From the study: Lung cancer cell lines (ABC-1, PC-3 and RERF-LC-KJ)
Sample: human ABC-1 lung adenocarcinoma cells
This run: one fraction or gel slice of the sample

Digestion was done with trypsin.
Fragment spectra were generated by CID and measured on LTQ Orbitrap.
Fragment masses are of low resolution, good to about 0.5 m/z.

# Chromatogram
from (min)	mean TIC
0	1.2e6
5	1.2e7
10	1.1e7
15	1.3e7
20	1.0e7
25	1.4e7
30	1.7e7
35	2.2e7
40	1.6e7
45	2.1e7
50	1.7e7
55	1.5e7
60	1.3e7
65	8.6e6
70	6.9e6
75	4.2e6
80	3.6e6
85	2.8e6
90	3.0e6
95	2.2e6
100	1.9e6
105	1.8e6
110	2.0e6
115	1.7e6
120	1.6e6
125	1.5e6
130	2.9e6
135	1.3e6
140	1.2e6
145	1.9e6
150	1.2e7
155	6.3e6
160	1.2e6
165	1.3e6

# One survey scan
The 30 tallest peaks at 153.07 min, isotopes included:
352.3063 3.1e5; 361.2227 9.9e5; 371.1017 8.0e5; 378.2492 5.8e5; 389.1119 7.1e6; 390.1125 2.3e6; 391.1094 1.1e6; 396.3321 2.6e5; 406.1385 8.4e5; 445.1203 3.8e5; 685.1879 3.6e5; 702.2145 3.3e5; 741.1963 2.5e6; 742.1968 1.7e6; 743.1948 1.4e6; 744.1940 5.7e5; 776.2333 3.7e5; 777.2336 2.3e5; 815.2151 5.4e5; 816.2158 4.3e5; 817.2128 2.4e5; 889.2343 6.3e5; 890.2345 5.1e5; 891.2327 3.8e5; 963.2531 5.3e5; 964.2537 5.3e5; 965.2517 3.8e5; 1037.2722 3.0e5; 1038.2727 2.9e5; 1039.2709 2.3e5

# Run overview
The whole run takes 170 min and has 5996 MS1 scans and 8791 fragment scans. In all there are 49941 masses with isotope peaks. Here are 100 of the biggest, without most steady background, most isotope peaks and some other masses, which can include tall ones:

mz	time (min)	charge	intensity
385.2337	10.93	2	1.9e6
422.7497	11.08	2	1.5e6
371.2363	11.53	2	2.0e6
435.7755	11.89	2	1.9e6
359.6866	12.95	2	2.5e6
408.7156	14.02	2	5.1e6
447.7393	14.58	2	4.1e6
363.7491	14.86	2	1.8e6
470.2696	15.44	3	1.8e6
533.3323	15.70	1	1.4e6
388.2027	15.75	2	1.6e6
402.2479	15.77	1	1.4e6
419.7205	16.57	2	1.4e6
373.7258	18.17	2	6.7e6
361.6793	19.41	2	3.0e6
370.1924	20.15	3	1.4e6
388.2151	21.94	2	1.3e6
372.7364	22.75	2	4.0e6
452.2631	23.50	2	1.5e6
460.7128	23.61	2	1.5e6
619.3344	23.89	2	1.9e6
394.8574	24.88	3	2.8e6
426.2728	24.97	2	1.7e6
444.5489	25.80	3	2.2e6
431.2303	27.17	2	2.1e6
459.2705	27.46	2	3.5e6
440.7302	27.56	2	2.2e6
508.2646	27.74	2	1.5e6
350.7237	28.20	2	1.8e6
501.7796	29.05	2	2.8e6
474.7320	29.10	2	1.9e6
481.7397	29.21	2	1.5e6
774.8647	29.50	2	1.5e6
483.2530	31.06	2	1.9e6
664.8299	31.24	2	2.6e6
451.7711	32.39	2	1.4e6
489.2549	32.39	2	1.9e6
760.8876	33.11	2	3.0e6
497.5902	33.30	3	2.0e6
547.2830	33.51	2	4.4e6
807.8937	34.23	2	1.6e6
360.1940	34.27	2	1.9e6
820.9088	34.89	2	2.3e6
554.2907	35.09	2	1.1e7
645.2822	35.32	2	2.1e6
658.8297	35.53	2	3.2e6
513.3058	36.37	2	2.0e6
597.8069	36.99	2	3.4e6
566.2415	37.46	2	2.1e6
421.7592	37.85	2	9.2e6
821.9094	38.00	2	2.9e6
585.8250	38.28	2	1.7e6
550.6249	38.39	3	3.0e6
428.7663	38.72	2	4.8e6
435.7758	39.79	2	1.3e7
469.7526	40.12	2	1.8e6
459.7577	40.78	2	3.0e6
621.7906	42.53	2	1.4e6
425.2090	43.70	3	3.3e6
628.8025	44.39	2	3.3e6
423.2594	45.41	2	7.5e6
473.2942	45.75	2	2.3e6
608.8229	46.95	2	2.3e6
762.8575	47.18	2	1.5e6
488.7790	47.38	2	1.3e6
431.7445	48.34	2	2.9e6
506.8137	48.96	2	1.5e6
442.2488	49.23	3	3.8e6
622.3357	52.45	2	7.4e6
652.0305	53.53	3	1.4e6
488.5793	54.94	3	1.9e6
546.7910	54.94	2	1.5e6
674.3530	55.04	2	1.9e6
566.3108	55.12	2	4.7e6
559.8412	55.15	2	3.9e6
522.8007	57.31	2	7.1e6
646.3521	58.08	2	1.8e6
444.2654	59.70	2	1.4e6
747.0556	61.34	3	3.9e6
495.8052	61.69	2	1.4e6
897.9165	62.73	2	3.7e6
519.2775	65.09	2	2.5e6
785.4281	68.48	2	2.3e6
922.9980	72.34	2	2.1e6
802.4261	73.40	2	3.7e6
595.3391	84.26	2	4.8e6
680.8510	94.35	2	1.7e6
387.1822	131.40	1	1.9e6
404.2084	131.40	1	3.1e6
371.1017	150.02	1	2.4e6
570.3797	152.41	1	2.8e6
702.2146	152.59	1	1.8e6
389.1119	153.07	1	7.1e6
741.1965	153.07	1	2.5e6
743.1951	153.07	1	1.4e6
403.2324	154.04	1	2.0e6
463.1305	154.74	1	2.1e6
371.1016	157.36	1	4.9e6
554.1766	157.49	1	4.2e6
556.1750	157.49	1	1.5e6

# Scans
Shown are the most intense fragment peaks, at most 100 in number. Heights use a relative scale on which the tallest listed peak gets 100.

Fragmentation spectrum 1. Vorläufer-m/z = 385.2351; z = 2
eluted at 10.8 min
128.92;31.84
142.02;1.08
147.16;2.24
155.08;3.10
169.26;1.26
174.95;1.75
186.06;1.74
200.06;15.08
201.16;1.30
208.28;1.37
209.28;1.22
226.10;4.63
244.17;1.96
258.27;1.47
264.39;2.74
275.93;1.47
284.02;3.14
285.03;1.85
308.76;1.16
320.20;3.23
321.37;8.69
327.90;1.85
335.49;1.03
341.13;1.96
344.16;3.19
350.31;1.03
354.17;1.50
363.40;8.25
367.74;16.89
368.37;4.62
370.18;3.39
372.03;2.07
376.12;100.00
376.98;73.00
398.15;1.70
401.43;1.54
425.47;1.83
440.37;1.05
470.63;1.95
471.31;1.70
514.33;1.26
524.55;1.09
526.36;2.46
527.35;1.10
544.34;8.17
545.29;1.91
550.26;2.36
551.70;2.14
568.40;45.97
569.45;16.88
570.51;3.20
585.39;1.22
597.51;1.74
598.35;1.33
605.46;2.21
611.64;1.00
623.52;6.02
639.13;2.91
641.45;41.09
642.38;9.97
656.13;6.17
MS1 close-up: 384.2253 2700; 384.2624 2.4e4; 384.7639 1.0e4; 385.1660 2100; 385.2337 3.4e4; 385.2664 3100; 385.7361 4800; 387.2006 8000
Assigned peaks: 147.16 y1+, 321.37 y7++, 376.12 precursor-H2O++, 544.34 y6+, 545.29 y6+ isotope, 605.46 b7-H2O+, 641.45 y7+, 642.38 y7+ isotope
Top candidate: KPAGATPK
Probability correct: 90%
Alternative assignments: none close
Source protein: Histone H1.5 (H1-5, P16401)

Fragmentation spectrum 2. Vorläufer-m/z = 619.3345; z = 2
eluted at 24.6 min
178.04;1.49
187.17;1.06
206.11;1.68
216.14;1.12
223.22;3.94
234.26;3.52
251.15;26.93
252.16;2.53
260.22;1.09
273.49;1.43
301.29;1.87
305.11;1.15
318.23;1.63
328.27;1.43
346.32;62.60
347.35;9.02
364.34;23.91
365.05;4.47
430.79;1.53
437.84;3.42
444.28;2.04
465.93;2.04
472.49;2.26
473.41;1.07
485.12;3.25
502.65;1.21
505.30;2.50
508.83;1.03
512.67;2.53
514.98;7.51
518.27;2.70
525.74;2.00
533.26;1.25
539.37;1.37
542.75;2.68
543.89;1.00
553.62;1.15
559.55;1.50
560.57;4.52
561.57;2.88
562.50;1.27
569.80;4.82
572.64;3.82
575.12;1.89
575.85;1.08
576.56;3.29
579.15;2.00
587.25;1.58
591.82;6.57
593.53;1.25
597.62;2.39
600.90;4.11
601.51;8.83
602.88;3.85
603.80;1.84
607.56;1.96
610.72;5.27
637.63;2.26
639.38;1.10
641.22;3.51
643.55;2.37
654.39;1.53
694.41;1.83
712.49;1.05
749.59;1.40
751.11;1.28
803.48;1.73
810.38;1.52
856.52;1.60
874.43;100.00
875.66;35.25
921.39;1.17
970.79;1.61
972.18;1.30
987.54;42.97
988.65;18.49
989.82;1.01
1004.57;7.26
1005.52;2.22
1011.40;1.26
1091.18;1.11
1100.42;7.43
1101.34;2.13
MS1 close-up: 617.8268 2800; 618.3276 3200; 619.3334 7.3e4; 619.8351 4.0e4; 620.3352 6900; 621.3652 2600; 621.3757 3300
Assigned peaks: 223.22 a2+, 234.26 y2+, 251.15 b2+, 346.32 b3-H2O+, 364.34 b3+, 437.84 y9++, 874.43 y9+, 987.54 y10+, 988.65 y10+ isotope, 1004.57 b10+, 1005.52 b10+ isotope
Top candidate: HLIPAANTGESK
Probability correct: 99%
Alternative assignments: none close
Source protein: 14-3-3 protein epsilon (YWHAE, P62258)

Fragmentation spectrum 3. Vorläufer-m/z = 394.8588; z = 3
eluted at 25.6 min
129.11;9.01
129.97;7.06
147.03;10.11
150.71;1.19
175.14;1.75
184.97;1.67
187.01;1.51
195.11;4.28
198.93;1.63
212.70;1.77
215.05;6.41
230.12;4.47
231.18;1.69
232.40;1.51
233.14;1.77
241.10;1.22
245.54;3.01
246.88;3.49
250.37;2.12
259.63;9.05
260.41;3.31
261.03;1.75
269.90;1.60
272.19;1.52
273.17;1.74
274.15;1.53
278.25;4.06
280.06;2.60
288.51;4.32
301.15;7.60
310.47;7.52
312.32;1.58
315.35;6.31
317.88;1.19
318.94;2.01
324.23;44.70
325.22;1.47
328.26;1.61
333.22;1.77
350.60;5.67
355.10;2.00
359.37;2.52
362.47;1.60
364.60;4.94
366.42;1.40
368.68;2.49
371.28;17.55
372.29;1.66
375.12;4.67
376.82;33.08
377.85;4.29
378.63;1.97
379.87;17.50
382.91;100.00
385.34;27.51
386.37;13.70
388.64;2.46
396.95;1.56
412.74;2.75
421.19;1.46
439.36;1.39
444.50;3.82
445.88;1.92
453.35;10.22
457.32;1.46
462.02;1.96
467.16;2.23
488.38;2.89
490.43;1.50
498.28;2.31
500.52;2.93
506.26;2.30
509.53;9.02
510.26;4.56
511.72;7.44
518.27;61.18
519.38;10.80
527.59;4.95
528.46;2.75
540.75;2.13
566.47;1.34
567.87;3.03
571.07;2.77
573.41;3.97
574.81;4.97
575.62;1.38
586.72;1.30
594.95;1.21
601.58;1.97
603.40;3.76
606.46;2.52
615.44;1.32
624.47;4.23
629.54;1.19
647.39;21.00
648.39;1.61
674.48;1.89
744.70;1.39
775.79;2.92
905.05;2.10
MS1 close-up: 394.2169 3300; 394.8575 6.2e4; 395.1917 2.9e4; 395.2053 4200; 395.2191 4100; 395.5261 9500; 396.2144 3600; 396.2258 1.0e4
Assigned peaks: 129.11 y1-H2O+, 147.03 y1+, 259.63 y4++ or b4-H2O++, 324.23 y5++, 371.28 y3-H2O+, 372.29 y3-H2O+ isotope, 453.35 b7-H2O++, 518.27 y4+, 519.38 y4+ isotope, 647.39 y5+, 648.39 y5+ isotope
Top candidate: EDKYEEEIK
Probability correct: 99%
Alternative assignments: none close
Source protein: Tropomyosin alpha-4 chain (TPM4, P67936) (or a close relative)

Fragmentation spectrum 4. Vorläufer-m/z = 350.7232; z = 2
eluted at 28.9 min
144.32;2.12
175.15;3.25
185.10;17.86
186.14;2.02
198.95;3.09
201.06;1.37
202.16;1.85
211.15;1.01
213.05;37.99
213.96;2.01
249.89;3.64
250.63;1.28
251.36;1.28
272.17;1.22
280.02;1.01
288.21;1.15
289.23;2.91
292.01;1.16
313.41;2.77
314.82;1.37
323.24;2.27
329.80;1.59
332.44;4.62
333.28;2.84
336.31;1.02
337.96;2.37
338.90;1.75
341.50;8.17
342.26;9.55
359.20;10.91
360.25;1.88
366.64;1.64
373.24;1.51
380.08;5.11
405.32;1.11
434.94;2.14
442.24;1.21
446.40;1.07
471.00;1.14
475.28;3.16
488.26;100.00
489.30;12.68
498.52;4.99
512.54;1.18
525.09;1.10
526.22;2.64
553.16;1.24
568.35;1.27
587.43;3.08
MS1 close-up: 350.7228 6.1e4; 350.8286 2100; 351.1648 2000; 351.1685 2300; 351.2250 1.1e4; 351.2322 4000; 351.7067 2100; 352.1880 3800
Assigned peaks: 185.10 a2+, 213.05 b2+, 289.23 y3+, 323.24 b3-H2O+, 488.26 y5+, 489.30 y5+ isotope
Top candidate: VLQAAAK
Probability correct: 75%
Alternative assignments: none close
Source protein: V-type proton ATPase 116 kDa subunit a 1 (ATP6V0A1, Q93050), if the peptide is right

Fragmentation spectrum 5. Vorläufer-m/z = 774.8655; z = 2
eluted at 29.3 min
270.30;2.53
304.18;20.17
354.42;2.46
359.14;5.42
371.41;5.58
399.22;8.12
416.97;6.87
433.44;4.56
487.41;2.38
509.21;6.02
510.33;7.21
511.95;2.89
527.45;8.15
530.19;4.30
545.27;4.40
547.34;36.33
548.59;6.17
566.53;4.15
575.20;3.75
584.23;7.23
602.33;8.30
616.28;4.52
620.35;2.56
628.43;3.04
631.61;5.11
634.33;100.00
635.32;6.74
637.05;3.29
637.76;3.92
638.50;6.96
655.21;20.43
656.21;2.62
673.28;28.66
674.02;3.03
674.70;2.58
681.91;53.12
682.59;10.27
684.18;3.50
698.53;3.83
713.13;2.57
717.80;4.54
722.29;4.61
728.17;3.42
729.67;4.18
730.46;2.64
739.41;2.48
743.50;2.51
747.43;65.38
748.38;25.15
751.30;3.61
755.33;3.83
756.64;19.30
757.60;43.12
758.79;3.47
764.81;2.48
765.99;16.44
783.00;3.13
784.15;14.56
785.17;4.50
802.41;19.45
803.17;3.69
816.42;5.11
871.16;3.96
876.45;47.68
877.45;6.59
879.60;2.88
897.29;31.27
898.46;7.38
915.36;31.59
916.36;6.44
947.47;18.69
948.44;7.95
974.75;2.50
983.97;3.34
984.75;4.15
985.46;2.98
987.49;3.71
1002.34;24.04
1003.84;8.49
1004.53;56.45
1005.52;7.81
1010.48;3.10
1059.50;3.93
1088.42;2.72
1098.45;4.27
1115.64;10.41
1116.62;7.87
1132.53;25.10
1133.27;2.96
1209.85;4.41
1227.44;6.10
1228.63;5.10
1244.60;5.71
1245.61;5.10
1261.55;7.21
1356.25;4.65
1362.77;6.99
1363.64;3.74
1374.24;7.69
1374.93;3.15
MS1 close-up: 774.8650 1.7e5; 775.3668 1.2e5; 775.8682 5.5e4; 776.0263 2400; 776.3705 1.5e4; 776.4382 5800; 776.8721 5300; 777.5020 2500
Assigned peaks: 304.18 y2+, 399.22 b4-H2O+, 545.27 b5+, 547.34 y4+, 584.23 b6-H2O+, 602.33 b6+, 616.28 y5-H2O+, 634.33 y5+, 635.32 y5+ isotope, 655.21 b7-H2O+, 656.21 b7-H2O+ isotope, 673.28 b7+, 681.91 y12++, 747.43 y6+, 748.38 y6+ isotope, 765.99 precursor-H2O++, 802.41 b8+, 876.45 y7+, 877.45 y7+ isotope, 915.36 b9+, 916.36 b9+ isotope, 947.47 y8+, 948.44 y8+ isotope, 985.46 b10-NH3+, 987.49 y9-NH3+, 1004.53 y9+, 1005.52 y9+ isotope, 1098.45 b11-H2O+, 1132.53 y10+, 1244.60 y11-NH3+, 1245.61 b12+, 1261.55 y11+
Top candidate: SVTEQGAELSNEER
Probability correct: 99%
Alternative assignments: none close
Source protein: 14-3-3 protein zeta/delta (YWHAZ, P63104)

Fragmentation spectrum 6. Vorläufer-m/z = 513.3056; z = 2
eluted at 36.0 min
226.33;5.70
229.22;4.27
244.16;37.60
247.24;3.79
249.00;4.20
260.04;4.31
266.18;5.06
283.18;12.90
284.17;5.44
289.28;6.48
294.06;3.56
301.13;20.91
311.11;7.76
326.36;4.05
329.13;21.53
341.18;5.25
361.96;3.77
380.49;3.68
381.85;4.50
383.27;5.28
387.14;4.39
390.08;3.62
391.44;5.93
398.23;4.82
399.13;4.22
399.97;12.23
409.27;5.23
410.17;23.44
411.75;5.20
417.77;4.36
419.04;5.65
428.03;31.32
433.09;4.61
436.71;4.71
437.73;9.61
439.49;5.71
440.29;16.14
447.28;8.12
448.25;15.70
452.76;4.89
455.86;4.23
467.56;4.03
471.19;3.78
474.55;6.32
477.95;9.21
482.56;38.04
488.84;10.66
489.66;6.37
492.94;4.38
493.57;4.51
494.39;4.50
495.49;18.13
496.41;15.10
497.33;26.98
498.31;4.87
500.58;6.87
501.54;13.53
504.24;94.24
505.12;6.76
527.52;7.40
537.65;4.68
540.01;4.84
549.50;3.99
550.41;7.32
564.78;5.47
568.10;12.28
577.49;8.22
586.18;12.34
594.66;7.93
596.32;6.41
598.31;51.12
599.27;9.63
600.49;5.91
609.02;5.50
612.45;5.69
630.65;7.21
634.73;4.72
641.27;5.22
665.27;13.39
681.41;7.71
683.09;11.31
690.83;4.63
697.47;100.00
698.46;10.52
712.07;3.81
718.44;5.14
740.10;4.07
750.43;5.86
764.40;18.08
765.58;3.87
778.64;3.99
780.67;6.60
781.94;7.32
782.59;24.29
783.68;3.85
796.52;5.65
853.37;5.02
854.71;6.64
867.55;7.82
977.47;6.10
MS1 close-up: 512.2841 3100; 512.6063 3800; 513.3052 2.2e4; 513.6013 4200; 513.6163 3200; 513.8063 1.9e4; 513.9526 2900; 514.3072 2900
Assigned peaks: 244.16 y2+, 301.13 a4+, 311.11 b4-H2O+, 329.13 b4+, 410.17 b5-H2O+, 428.03 b5+, 440.29 y4+, 497.33 b6-H2O+, 498.31 b6-H2O+ isotope, 504.24 precursor-H2O++, 586.18 b7+, 598.31 y6+, 599.27 y6+ isotope, 665.27 b8-H2O+, 683.09 b8+, 697.47 y7+, 698.46 y7+ isotope, 764.40 b9-H2O+, 765.58 b9-H2O+ isotope, 782.59 b9+, 783.68 b9+ isotope, 867.55 y9+
Top candidate: GTGIVSAPVPK
Probability correct: 99%
Alternative assignments: none close
Source protein: Small ribosomal subunit protein uS5 (RPS2, P15880)

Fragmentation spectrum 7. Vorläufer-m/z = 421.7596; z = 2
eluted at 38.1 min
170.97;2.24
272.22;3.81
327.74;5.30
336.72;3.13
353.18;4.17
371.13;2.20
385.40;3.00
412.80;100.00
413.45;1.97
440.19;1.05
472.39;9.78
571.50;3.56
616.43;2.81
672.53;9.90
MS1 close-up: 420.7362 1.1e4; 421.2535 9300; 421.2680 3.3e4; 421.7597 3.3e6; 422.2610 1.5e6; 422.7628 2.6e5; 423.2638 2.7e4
Assigned peaks: 170.97 b2+, 336.72 y6++, 353.18 b4-H2O+, 371.13 b4+, 385.40 y3+, 412.80 precursor-H2O++, 472.39 y4+, 672.53 y6+
Top candidate: VATVSLPR
Probability correct: 99%
Alternative assignments: none close
Source protein: Trypsin (P00761, Sus scrofa), a common contaminant

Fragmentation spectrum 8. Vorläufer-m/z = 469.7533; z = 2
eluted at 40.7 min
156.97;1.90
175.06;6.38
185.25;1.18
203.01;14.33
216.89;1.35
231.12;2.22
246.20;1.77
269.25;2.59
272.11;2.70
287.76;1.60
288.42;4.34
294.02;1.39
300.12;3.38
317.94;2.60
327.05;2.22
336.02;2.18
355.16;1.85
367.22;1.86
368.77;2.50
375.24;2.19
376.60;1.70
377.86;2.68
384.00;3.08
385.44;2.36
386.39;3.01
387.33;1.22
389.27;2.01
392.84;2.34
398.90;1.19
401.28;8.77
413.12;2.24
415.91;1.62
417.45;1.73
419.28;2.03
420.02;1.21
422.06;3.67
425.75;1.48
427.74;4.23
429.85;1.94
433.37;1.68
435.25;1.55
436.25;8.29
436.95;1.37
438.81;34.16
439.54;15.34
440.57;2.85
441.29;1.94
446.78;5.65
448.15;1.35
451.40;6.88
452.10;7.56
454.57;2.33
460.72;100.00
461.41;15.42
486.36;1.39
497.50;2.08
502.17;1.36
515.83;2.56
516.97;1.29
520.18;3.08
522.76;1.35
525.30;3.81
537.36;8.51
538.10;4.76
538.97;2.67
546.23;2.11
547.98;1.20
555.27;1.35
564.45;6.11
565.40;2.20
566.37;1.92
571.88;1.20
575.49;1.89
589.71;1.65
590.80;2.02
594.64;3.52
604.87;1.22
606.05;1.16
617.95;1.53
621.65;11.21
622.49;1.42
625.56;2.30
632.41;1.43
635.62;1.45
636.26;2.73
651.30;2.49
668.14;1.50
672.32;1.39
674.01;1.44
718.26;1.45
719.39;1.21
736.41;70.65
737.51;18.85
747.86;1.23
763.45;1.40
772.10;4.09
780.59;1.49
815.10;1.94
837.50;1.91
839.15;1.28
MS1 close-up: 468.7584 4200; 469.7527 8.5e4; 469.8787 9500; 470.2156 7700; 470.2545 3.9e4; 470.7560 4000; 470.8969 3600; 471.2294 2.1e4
Assigned peaks: 203.01 b2+, 300.12 b3-H2O+, 375.24 b4+, 401.28 y3+, 460.72 precursor-H2O++, 520.18 b5-H2O+, 538.10 b5+, 564.45 y4+, 565.40 y4+ isotope, 621.65 y5+, 622.49 y5+ isotope, 651.30 b6+, 736.41 y6+, 737.51 y6+ isotope
Top candidate: TTDGYLLR
Probability correct: 99%
Alternative assignments: none close
Source protein: Small ribosomal subunit protein eS1 (RPS3A, P61247)

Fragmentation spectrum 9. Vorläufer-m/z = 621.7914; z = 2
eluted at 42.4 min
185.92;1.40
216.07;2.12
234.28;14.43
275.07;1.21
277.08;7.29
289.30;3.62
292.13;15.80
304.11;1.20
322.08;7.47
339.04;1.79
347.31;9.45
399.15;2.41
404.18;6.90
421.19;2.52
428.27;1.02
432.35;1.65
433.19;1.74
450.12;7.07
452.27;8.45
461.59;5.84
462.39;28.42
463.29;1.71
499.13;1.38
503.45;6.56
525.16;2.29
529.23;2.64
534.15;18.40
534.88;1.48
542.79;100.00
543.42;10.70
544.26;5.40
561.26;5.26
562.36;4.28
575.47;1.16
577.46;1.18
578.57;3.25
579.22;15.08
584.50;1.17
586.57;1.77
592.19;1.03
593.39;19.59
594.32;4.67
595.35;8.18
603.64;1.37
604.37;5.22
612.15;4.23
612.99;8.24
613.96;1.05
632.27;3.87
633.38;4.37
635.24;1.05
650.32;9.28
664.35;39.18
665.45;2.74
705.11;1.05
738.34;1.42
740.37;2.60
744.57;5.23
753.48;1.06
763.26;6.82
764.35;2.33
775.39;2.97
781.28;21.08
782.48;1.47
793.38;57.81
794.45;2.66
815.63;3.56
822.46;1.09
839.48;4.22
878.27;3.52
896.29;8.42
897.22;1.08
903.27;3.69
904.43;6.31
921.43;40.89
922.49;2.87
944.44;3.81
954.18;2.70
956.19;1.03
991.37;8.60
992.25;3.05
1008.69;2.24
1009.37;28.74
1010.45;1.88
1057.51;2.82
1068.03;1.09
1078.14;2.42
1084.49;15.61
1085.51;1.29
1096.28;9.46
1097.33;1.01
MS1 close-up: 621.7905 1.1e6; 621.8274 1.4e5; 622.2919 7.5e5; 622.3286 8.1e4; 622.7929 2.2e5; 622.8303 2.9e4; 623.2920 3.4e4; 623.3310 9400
Assigned peaks: 216.07 y2-H2O+, 234.28 y2+, 322.08 b3+, 347.31 y3+, 450.12 b4+, 452.27 y8-H2O++, 462.39 y4+, 463.29 y4+ isotope, 542.79 y9++, 561.26 b5-H2O+, 579.22 b5+, 593.39 y5+, 594.32 y5+ isotope, 612.99 precursor-H2O++, 632.27 b6-H2O+, 633.38 b6-NH3+, 650.32 b6+, 664.35 y6+, 665.45 y6+ isotope, 763.26 b7-H2O+, 775.39 y7-H2O+, 781.28 b7+, 782.48 b7+ isotope, 793.38 y7+, 794.45 y7+ isotope, 878.27 b8-H2O+, 896.29 b8+, 897.22 b8+ isotope, 904.43 y8-NH3+, 921.43 y8+, 922.49 y8+ isotope, 991.37 b9-H2O+, 1009.37 b9+, 1010.45 b9+ isotope, 1084.49 y9+, 1085.51 y9+ isotope, 1096.28 b10+, 1097.33 b10+ isotope
Top candidate: SAYQEAMDISK
Probability correct: 99%
Alternative assignments: none close
Source protein: 14-3-3 protein sigma (SFN, P31947)

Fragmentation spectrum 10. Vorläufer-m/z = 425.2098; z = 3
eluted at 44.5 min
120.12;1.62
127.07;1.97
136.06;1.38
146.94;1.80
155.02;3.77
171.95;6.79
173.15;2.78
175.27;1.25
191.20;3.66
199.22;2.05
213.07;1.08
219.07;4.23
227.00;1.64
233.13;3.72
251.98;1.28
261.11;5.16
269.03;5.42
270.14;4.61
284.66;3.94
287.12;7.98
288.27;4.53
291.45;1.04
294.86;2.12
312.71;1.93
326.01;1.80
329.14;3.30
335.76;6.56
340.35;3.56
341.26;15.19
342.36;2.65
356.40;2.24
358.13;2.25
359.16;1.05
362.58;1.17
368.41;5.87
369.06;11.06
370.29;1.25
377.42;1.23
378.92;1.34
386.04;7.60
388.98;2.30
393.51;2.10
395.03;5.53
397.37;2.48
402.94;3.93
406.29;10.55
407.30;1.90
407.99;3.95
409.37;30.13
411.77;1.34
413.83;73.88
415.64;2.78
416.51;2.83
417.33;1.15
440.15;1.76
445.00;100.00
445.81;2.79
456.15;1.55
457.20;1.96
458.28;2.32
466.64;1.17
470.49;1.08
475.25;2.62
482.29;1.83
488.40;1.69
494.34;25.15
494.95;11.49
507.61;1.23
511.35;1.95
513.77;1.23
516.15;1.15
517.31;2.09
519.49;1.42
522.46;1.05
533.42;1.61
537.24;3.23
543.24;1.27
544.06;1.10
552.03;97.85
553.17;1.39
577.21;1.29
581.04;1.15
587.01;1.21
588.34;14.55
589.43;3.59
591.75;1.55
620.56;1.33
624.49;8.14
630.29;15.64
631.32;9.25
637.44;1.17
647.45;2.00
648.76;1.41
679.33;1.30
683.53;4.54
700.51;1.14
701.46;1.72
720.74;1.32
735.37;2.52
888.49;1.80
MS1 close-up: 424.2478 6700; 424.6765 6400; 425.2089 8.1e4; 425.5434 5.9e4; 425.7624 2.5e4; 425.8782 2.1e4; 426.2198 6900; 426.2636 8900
Assigned peaks: 155.02 b2-NH3+, 171.95 b2+, 269.03 b3-H2O+, 287.12 b3+, 335.76 y5++, 369.06 b4-NH3+ or y3-NH3+, 406.29 y10+++, 409.37 y6++, 445.00 y7++ or b8++, 494.34 y8++, 552.03 y9++
Top candidate: GNDVAFHFNPR
Probability correct: 99%
Alternative assignments: none close
Source protein: Galectin-3 (LGALS3, P17931)

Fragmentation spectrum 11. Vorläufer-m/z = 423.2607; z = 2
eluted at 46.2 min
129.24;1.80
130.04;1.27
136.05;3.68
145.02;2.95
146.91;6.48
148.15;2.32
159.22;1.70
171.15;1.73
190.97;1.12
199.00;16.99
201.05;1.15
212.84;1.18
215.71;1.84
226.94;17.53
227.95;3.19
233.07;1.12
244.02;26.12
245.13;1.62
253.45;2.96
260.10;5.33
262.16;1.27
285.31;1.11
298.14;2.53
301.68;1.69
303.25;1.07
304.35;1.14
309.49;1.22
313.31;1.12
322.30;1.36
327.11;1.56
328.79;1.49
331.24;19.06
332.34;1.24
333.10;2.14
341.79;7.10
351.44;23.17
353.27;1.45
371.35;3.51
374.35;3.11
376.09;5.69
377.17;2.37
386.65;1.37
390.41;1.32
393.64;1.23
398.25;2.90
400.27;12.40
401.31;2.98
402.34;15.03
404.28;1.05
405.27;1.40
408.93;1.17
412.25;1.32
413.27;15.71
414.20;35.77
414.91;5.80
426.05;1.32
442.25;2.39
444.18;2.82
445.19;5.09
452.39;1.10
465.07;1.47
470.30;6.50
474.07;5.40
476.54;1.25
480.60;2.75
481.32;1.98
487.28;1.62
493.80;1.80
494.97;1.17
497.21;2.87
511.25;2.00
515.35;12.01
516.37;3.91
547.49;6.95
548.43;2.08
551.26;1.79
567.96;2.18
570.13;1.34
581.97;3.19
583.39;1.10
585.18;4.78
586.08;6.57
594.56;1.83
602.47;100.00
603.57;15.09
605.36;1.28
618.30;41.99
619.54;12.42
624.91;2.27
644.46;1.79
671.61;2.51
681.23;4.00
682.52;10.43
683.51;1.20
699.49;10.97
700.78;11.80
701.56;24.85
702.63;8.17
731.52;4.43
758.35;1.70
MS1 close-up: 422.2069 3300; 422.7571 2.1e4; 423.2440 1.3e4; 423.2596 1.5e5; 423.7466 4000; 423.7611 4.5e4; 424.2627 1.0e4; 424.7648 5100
Assigned peaks: 331.24 b4+ or y3+, 351.44 y7++, 402.34 y4+, 414.20 precursor-H2O++, 515.35 b6+ or y5+, 602.47 y6+, 603.57 y6+ isotope, 699.49 b8+, 701.56 y7+, 702.63 y7+ isotope
Top candidate: SGVSLAALK
Probability correct: 99%
Alternative assignments: none close
Source protein: Histone H1.2 (H1-2, P16403) (or a close relative)

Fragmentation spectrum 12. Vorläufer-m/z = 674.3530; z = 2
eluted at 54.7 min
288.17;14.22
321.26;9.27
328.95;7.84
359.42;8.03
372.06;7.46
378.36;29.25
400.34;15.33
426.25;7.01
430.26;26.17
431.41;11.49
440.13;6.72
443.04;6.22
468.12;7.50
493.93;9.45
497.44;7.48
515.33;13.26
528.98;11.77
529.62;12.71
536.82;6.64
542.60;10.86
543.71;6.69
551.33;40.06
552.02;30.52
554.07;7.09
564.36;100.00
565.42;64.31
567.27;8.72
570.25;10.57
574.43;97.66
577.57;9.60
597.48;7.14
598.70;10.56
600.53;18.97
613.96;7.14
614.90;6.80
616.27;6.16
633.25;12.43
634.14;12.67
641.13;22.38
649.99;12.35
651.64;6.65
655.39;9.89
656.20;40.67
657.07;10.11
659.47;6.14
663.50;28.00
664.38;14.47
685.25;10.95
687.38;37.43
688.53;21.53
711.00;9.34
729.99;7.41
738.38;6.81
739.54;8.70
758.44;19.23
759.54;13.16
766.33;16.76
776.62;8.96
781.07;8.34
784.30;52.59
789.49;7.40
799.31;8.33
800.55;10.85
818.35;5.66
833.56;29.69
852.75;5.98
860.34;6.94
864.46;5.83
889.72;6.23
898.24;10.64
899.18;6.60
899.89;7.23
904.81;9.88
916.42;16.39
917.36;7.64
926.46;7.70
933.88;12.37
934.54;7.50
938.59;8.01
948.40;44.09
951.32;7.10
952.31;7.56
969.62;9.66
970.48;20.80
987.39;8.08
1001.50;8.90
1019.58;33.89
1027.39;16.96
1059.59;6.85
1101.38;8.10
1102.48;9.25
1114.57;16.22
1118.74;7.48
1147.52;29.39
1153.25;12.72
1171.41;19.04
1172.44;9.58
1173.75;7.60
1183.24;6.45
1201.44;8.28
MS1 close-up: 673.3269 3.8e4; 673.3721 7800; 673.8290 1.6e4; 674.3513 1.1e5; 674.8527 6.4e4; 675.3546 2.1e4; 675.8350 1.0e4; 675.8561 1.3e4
Assigned peaks: 321.26 y3+, 378.36 y4+, 400.34 b4+, 497.44 b5-H2O+, 515.33 b5+, 564.36 y5+, 574.43 y11++, 663.50 y6+, 664.38 y6+ isotope, 685.25 b7+, 758.44 y7-H2O+, 766.33 b8-H2O+, 776.62 y7+, 784.30 b8+, 833.56 y8+, 948.40 y9+, 970.48 b9+, 1001.50 y10-H2O+, 1019.58 y10+, 1027.39 b10+, 1114.57 b11+, 1147.52 y11+, 1201.44 b12+
Top candidate: SIQADGLVWGSSK
Probability correct: 99%
Alternative assignments: none close
Source protein: Elongation factor 1-beta (EEF1B2, P24534)

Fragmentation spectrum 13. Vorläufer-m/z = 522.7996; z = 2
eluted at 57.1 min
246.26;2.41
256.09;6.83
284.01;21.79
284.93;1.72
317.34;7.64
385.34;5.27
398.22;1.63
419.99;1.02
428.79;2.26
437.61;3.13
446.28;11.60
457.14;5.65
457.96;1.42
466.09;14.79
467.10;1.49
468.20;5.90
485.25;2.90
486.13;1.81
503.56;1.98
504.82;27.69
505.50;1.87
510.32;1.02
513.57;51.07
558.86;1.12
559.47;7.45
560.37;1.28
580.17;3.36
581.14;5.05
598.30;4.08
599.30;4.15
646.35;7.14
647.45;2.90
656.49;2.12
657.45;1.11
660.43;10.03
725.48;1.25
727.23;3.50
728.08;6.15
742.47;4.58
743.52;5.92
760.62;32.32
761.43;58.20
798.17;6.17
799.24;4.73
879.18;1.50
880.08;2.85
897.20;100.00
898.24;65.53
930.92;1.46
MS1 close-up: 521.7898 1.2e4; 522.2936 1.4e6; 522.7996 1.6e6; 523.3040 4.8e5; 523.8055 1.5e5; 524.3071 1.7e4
Assigned peaks: 246.26 y2+, 256.09 a3+, 284.01 b3+, 317.34 y3+, 385.34 b4+, 446.28 y4+, 466.09 y9++, 468.20 b5-H2O+, 513.57 precursor-H2O++, 559.47 y5+, 560.37 y5+ isotope, 599.30 b6+, 660.43 y6+, 743.52 y7-H2O+, 761.43 y7+
Top candidate: (+42.01)-AGITTIEAVK
Probability correct: 90%
Alternative assignments: none close
Source protein: Isoform 2 of Tropomyosin alpha-3 chain (TPM3, P06753-2) (or a close relative)

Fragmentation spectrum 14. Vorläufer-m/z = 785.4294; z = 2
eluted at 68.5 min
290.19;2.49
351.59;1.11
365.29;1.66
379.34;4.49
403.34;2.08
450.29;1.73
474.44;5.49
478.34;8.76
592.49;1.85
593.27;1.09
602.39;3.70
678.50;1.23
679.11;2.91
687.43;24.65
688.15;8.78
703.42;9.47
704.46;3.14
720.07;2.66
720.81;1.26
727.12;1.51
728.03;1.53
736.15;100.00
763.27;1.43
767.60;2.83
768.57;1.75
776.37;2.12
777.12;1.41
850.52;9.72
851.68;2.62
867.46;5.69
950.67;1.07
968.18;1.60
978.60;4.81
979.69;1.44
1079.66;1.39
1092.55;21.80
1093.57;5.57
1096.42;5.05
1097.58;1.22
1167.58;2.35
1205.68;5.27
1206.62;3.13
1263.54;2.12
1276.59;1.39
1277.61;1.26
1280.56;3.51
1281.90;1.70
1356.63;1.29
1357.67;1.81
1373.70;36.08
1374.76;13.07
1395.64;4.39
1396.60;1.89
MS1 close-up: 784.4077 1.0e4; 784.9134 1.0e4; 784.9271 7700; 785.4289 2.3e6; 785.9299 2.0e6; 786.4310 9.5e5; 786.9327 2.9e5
Assigned peaks: 290.19 y2+, 403.34 y3+, 474.44 y4+, 478.34 b5+, 602.39 y5+, 687.43 y12++, 703.42 y6+, 704.46 y6+ isotope, 736.15 y13++, 776.37 precursor-H2O++, 850.52 y7+, 851.68 y7+ isotope, 867.46 b8+, 978.60 y8+, 979.69 y8+ isotope, 1092.55 y9+, 1093.57 y9+ isotope, 1096.42 b10+, 1097.58 b10+ isotope, 1167.58 b11+, 1205.68 y10+, 1206.62 y10+ isotope, 1263.54 b12-NH3+, 1280.56 b12+, 1373.70 y12+, 1374.76 y12+ isotope, 1395.64 b13+, 1396.60 b13+ isotope
Top candidate: VPPAINQFTQALDR
Probability correct: 99%
Alternative assignments: none close
Source protein: Large ribosomal subunit protein eL8 (RPL7A, P62424)

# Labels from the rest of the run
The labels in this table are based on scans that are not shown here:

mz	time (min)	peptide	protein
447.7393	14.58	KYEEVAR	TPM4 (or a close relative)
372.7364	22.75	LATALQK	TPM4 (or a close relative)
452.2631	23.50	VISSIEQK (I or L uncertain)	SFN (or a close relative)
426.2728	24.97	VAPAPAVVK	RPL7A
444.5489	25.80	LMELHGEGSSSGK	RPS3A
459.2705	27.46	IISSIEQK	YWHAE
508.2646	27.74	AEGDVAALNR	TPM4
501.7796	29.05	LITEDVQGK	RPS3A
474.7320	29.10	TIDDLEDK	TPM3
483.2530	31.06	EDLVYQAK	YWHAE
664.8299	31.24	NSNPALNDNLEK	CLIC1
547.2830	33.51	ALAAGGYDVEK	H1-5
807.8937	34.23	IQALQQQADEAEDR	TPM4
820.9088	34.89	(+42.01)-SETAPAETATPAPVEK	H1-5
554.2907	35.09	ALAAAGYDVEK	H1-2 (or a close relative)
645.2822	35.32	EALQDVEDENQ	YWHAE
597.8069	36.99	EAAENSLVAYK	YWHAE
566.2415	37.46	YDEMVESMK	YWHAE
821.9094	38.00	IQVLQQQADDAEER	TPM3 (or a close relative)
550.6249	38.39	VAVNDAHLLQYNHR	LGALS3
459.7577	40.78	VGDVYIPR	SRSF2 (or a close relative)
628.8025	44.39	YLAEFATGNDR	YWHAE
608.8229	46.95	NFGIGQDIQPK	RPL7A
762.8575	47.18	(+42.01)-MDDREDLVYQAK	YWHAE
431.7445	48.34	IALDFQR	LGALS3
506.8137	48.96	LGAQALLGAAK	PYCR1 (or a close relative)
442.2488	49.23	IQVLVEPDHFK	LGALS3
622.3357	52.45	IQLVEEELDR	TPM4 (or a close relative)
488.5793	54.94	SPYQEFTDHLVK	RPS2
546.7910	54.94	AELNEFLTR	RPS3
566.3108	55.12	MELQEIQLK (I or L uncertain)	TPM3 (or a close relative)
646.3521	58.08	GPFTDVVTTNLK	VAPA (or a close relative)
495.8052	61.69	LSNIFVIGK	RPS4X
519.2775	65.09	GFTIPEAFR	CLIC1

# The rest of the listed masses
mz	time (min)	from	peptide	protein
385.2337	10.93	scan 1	KPAGATPK	H1-5
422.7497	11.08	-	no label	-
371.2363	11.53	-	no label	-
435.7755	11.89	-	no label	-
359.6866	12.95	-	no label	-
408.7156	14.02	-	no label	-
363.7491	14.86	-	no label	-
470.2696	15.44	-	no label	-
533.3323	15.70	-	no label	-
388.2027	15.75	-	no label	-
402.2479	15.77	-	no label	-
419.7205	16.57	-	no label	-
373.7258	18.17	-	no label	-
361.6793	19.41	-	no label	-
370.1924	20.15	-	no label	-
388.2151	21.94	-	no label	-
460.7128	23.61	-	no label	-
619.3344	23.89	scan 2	HLIPAANTGESK	YWHAE
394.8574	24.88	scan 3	EDKYEEEIK	TPM4 (or a close relative)
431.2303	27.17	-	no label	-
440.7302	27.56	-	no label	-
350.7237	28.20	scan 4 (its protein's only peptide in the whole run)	VLQAAAK (uncertain)	ATP6V0A1, if the peptide is right (rests on one peptide)
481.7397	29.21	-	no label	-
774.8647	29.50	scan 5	SVTEQGAELSNEER	YWHAZ
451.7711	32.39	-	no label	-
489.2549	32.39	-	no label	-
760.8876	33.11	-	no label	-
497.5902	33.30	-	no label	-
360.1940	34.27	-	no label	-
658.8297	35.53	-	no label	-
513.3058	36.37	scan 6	GTGIVSAPVPK	RPS2
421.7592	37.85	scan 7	VATVSLPR	Trypsin (P00761) of Sus scrofa, a contaminant
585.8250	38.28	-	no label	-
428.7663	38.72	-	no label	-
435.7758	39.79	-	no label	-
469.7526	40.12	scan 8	TTDGYLLR	RPS3A
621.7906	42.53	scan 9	SAYQEAMDISK	SFN
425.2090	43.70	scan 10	GNDVAFHFNPR	LGALS3
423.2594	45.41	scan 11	SGVSLAALK	H1-2 (or a close relative)
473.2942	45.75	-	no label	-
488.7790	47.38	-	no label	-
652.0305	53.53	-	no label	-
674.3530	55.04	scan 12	SIQADGLVWGSSK	EEF1B2
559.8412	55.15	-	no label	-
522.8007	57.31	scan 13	(+42.01)-AGITTIEAVK	TPM3 (or a close relative)
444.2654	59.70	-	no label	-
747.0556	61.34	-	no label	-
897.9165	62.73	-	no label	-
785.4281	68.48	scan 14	VPPAINQFTQALDR	RPL7A
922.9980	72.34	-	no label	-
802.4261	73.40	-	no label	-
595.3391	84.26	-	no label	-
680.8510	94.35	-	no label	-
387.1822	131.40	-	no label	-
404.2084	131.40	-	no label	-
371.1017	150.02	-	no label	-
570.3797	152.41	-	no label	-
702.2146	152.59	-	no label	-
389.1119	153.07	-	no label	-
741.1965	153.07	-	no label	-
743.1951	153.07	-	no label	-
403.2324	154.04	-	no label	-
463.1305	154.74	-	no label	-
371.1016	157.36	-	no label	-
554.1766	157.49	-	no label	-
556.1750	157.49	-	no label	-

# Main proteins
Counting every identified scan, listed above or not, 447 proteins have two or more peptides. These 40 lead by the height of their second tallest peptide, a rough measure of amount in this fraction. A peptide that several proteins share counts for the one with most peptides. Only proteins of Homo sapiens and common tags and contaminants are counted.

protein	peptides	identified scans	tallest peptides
Histone H1.2 (H1-2, P16403)	12	35	1.1e7 7.5e6 7.4e6
Tropomyosin alpha-4 chain (TPM4, P67936)	18	32	7.4e6 4.7e6 4.1e6
Isoform 2 of Tropomyosin alpha-3 chain (TPM3, P06753-2)	11	28	7.1e6 4.7e6 2.9e6
Histone H1.5 (H1-5, P16401)	7	17	4.4e6 3.7e6 2.3e6
14-3-3 protein epsilon (YWHAE, P62258)	19	70	6.6e6 3.5e6 3.4e6
Galectin-3 (LGALS3, P17931)	8	23	3.8e6 3.3e6 3.0e6
Chloride intracellular channel protein 1 (CLIC1, O00299)	10	20	2.6e6 2.5e6 1.4e6
Large ribosomal subunit protein eL8 (RPL7A, P62424)	10	20	4.9e6 2.3e6 2.3e6
Small ribosomal subunit protein eS1 (RPS3A, P61247)	14	27	2.8e6 2.2e6 1.8e6
Small ribosomal subunit protein uS5 (RPS2, P15880)	10	20	2.0e6 1.9e6 1.1e6
Trypsin (P00761, Sus scrofa), a common contaminant	8	19	9.2e6 1.7e6 8.6e5
14-3-3 protein sigma (SFN, P31947)	11	19	1.5e6 1.4e6 1.3e6
Elongation factor 1-beta (EEF1B2, P24534)	4	13	1.9e6 1.4e6 2.0e5
Proteasome subunit alpha type-1 (PSMA1, P25786)	15	24	1.4e6 1.3e6 1.0e6
Glyceraldehyde-3-phosphate dehydrogenase (GAPDH, P04406)	13	24	1.5e6 1.3e6 5.2e5
Serine/arginine-rich splicing factor 2 (SRSF2, Q01130)	6	23	3.0e6 1.3e6 1.2e6
14-3-3 protein zeta/delta (YWHAZ, P63104)	12	17	1.5e6 1.3e6 1.0e6
Small ribosomal subunit protein eS4, X isoform (RPS4X, P62701)	9	17	1.4e6 1.3e6 1.1e6
ADP/ATP translocase 2 (SLC25A5, P05141)	13	23	1.7e6 1.2e6 1.2e6
Small ribosomal subunit protein uS3 (RPS3, P23396)	14	26	1.5e6 1.1e6 1.0e6
Clathrin light chain A (CLTA, P09496)	4	7	1.2e6 1.1e6 4.6e5
Small ribosomal subunit protein RACK1 (RACK1, P63244)	12	14	1.1e6 1.0e6 6.4e5
Annexin A4 (ANXA4, P09525)	16	24	1.0e6 9.6e5 7.5e5
Inorganic pyrophosphatase (PPA1, Q15181)	11	20	1.0e6 9.4e5 4.7e5
THO complex subunit 4 (ALYREF, Q86V81)	10	24	2.5e6 9.1e5 8.7e5
Pyrroline-5-carboxylate reductase 1, mitochondrial (PYCR1, P32322)	17	33	1.5e6 8.2e5 8.0e5
Heterogeneous nuclear ribonucleoproteins A2/B1 (HNRNPA2B1, P22626)	13	22	9.7e5 8.0e5 7.3e5
Peptidyl-prolyl cis-trans isomerase FKBP3 (FKBP3, Q00688)	6	11	8.2e5 8.0e5 6.0e5
Annexin A5 (ANXA5, P08758)	13	17	9.2e5 7.6e5 6.8e5
Microtubule-associated protein RP/EB family member 1 (MAPRE1, Q15691)	11	14	8.2e5 7.1e5 5.2e5
Annexin A3 (ANXA3, P12429)	13	19	7.2e5 7.0e5 6.3e5
Electron transfer flavoprotein subunit alpha, mitochondrial (ETFA, P13804)	9	13	8.1e5 7.0e5 4.2e5
Non-selective voltage-gated ion channel VDAC1 (VDAC1, P21796)	10	12	8.4e5 7.0e5 5.0e5
Clathrin light chain B (CLTB, P09497)	7	7	8.6e5 7.0e5 4.5e5
Actin, cytoplasmic 1 (ACTB, P60709)	15	20	9.1e5 6.9e5 5.1e5
Carbonyl reductase [NADPH] 1 (CBR1, P16152)	14	20	8.1e5 6.8e5 5.1e5
Proteasome activator complex subunit 1 (PSME1, Q06323)	12	20	7.1e5 6.8e5 6.8e5
Proteasome activator complex subunit 2 (PSME2, Q9UL46)	15	20	9.2e5 6.5e5 5.2e5
NADH-cytochrome b5 reductase 3 (CYB5R3, P00387)	7	12	8.1e5 6.5e5 3.1e5
Vesicle-associated membrane protein-associated protein A (VAPA, Q9P0L0)	11	21	1.8e6 6.2e5 5.5e5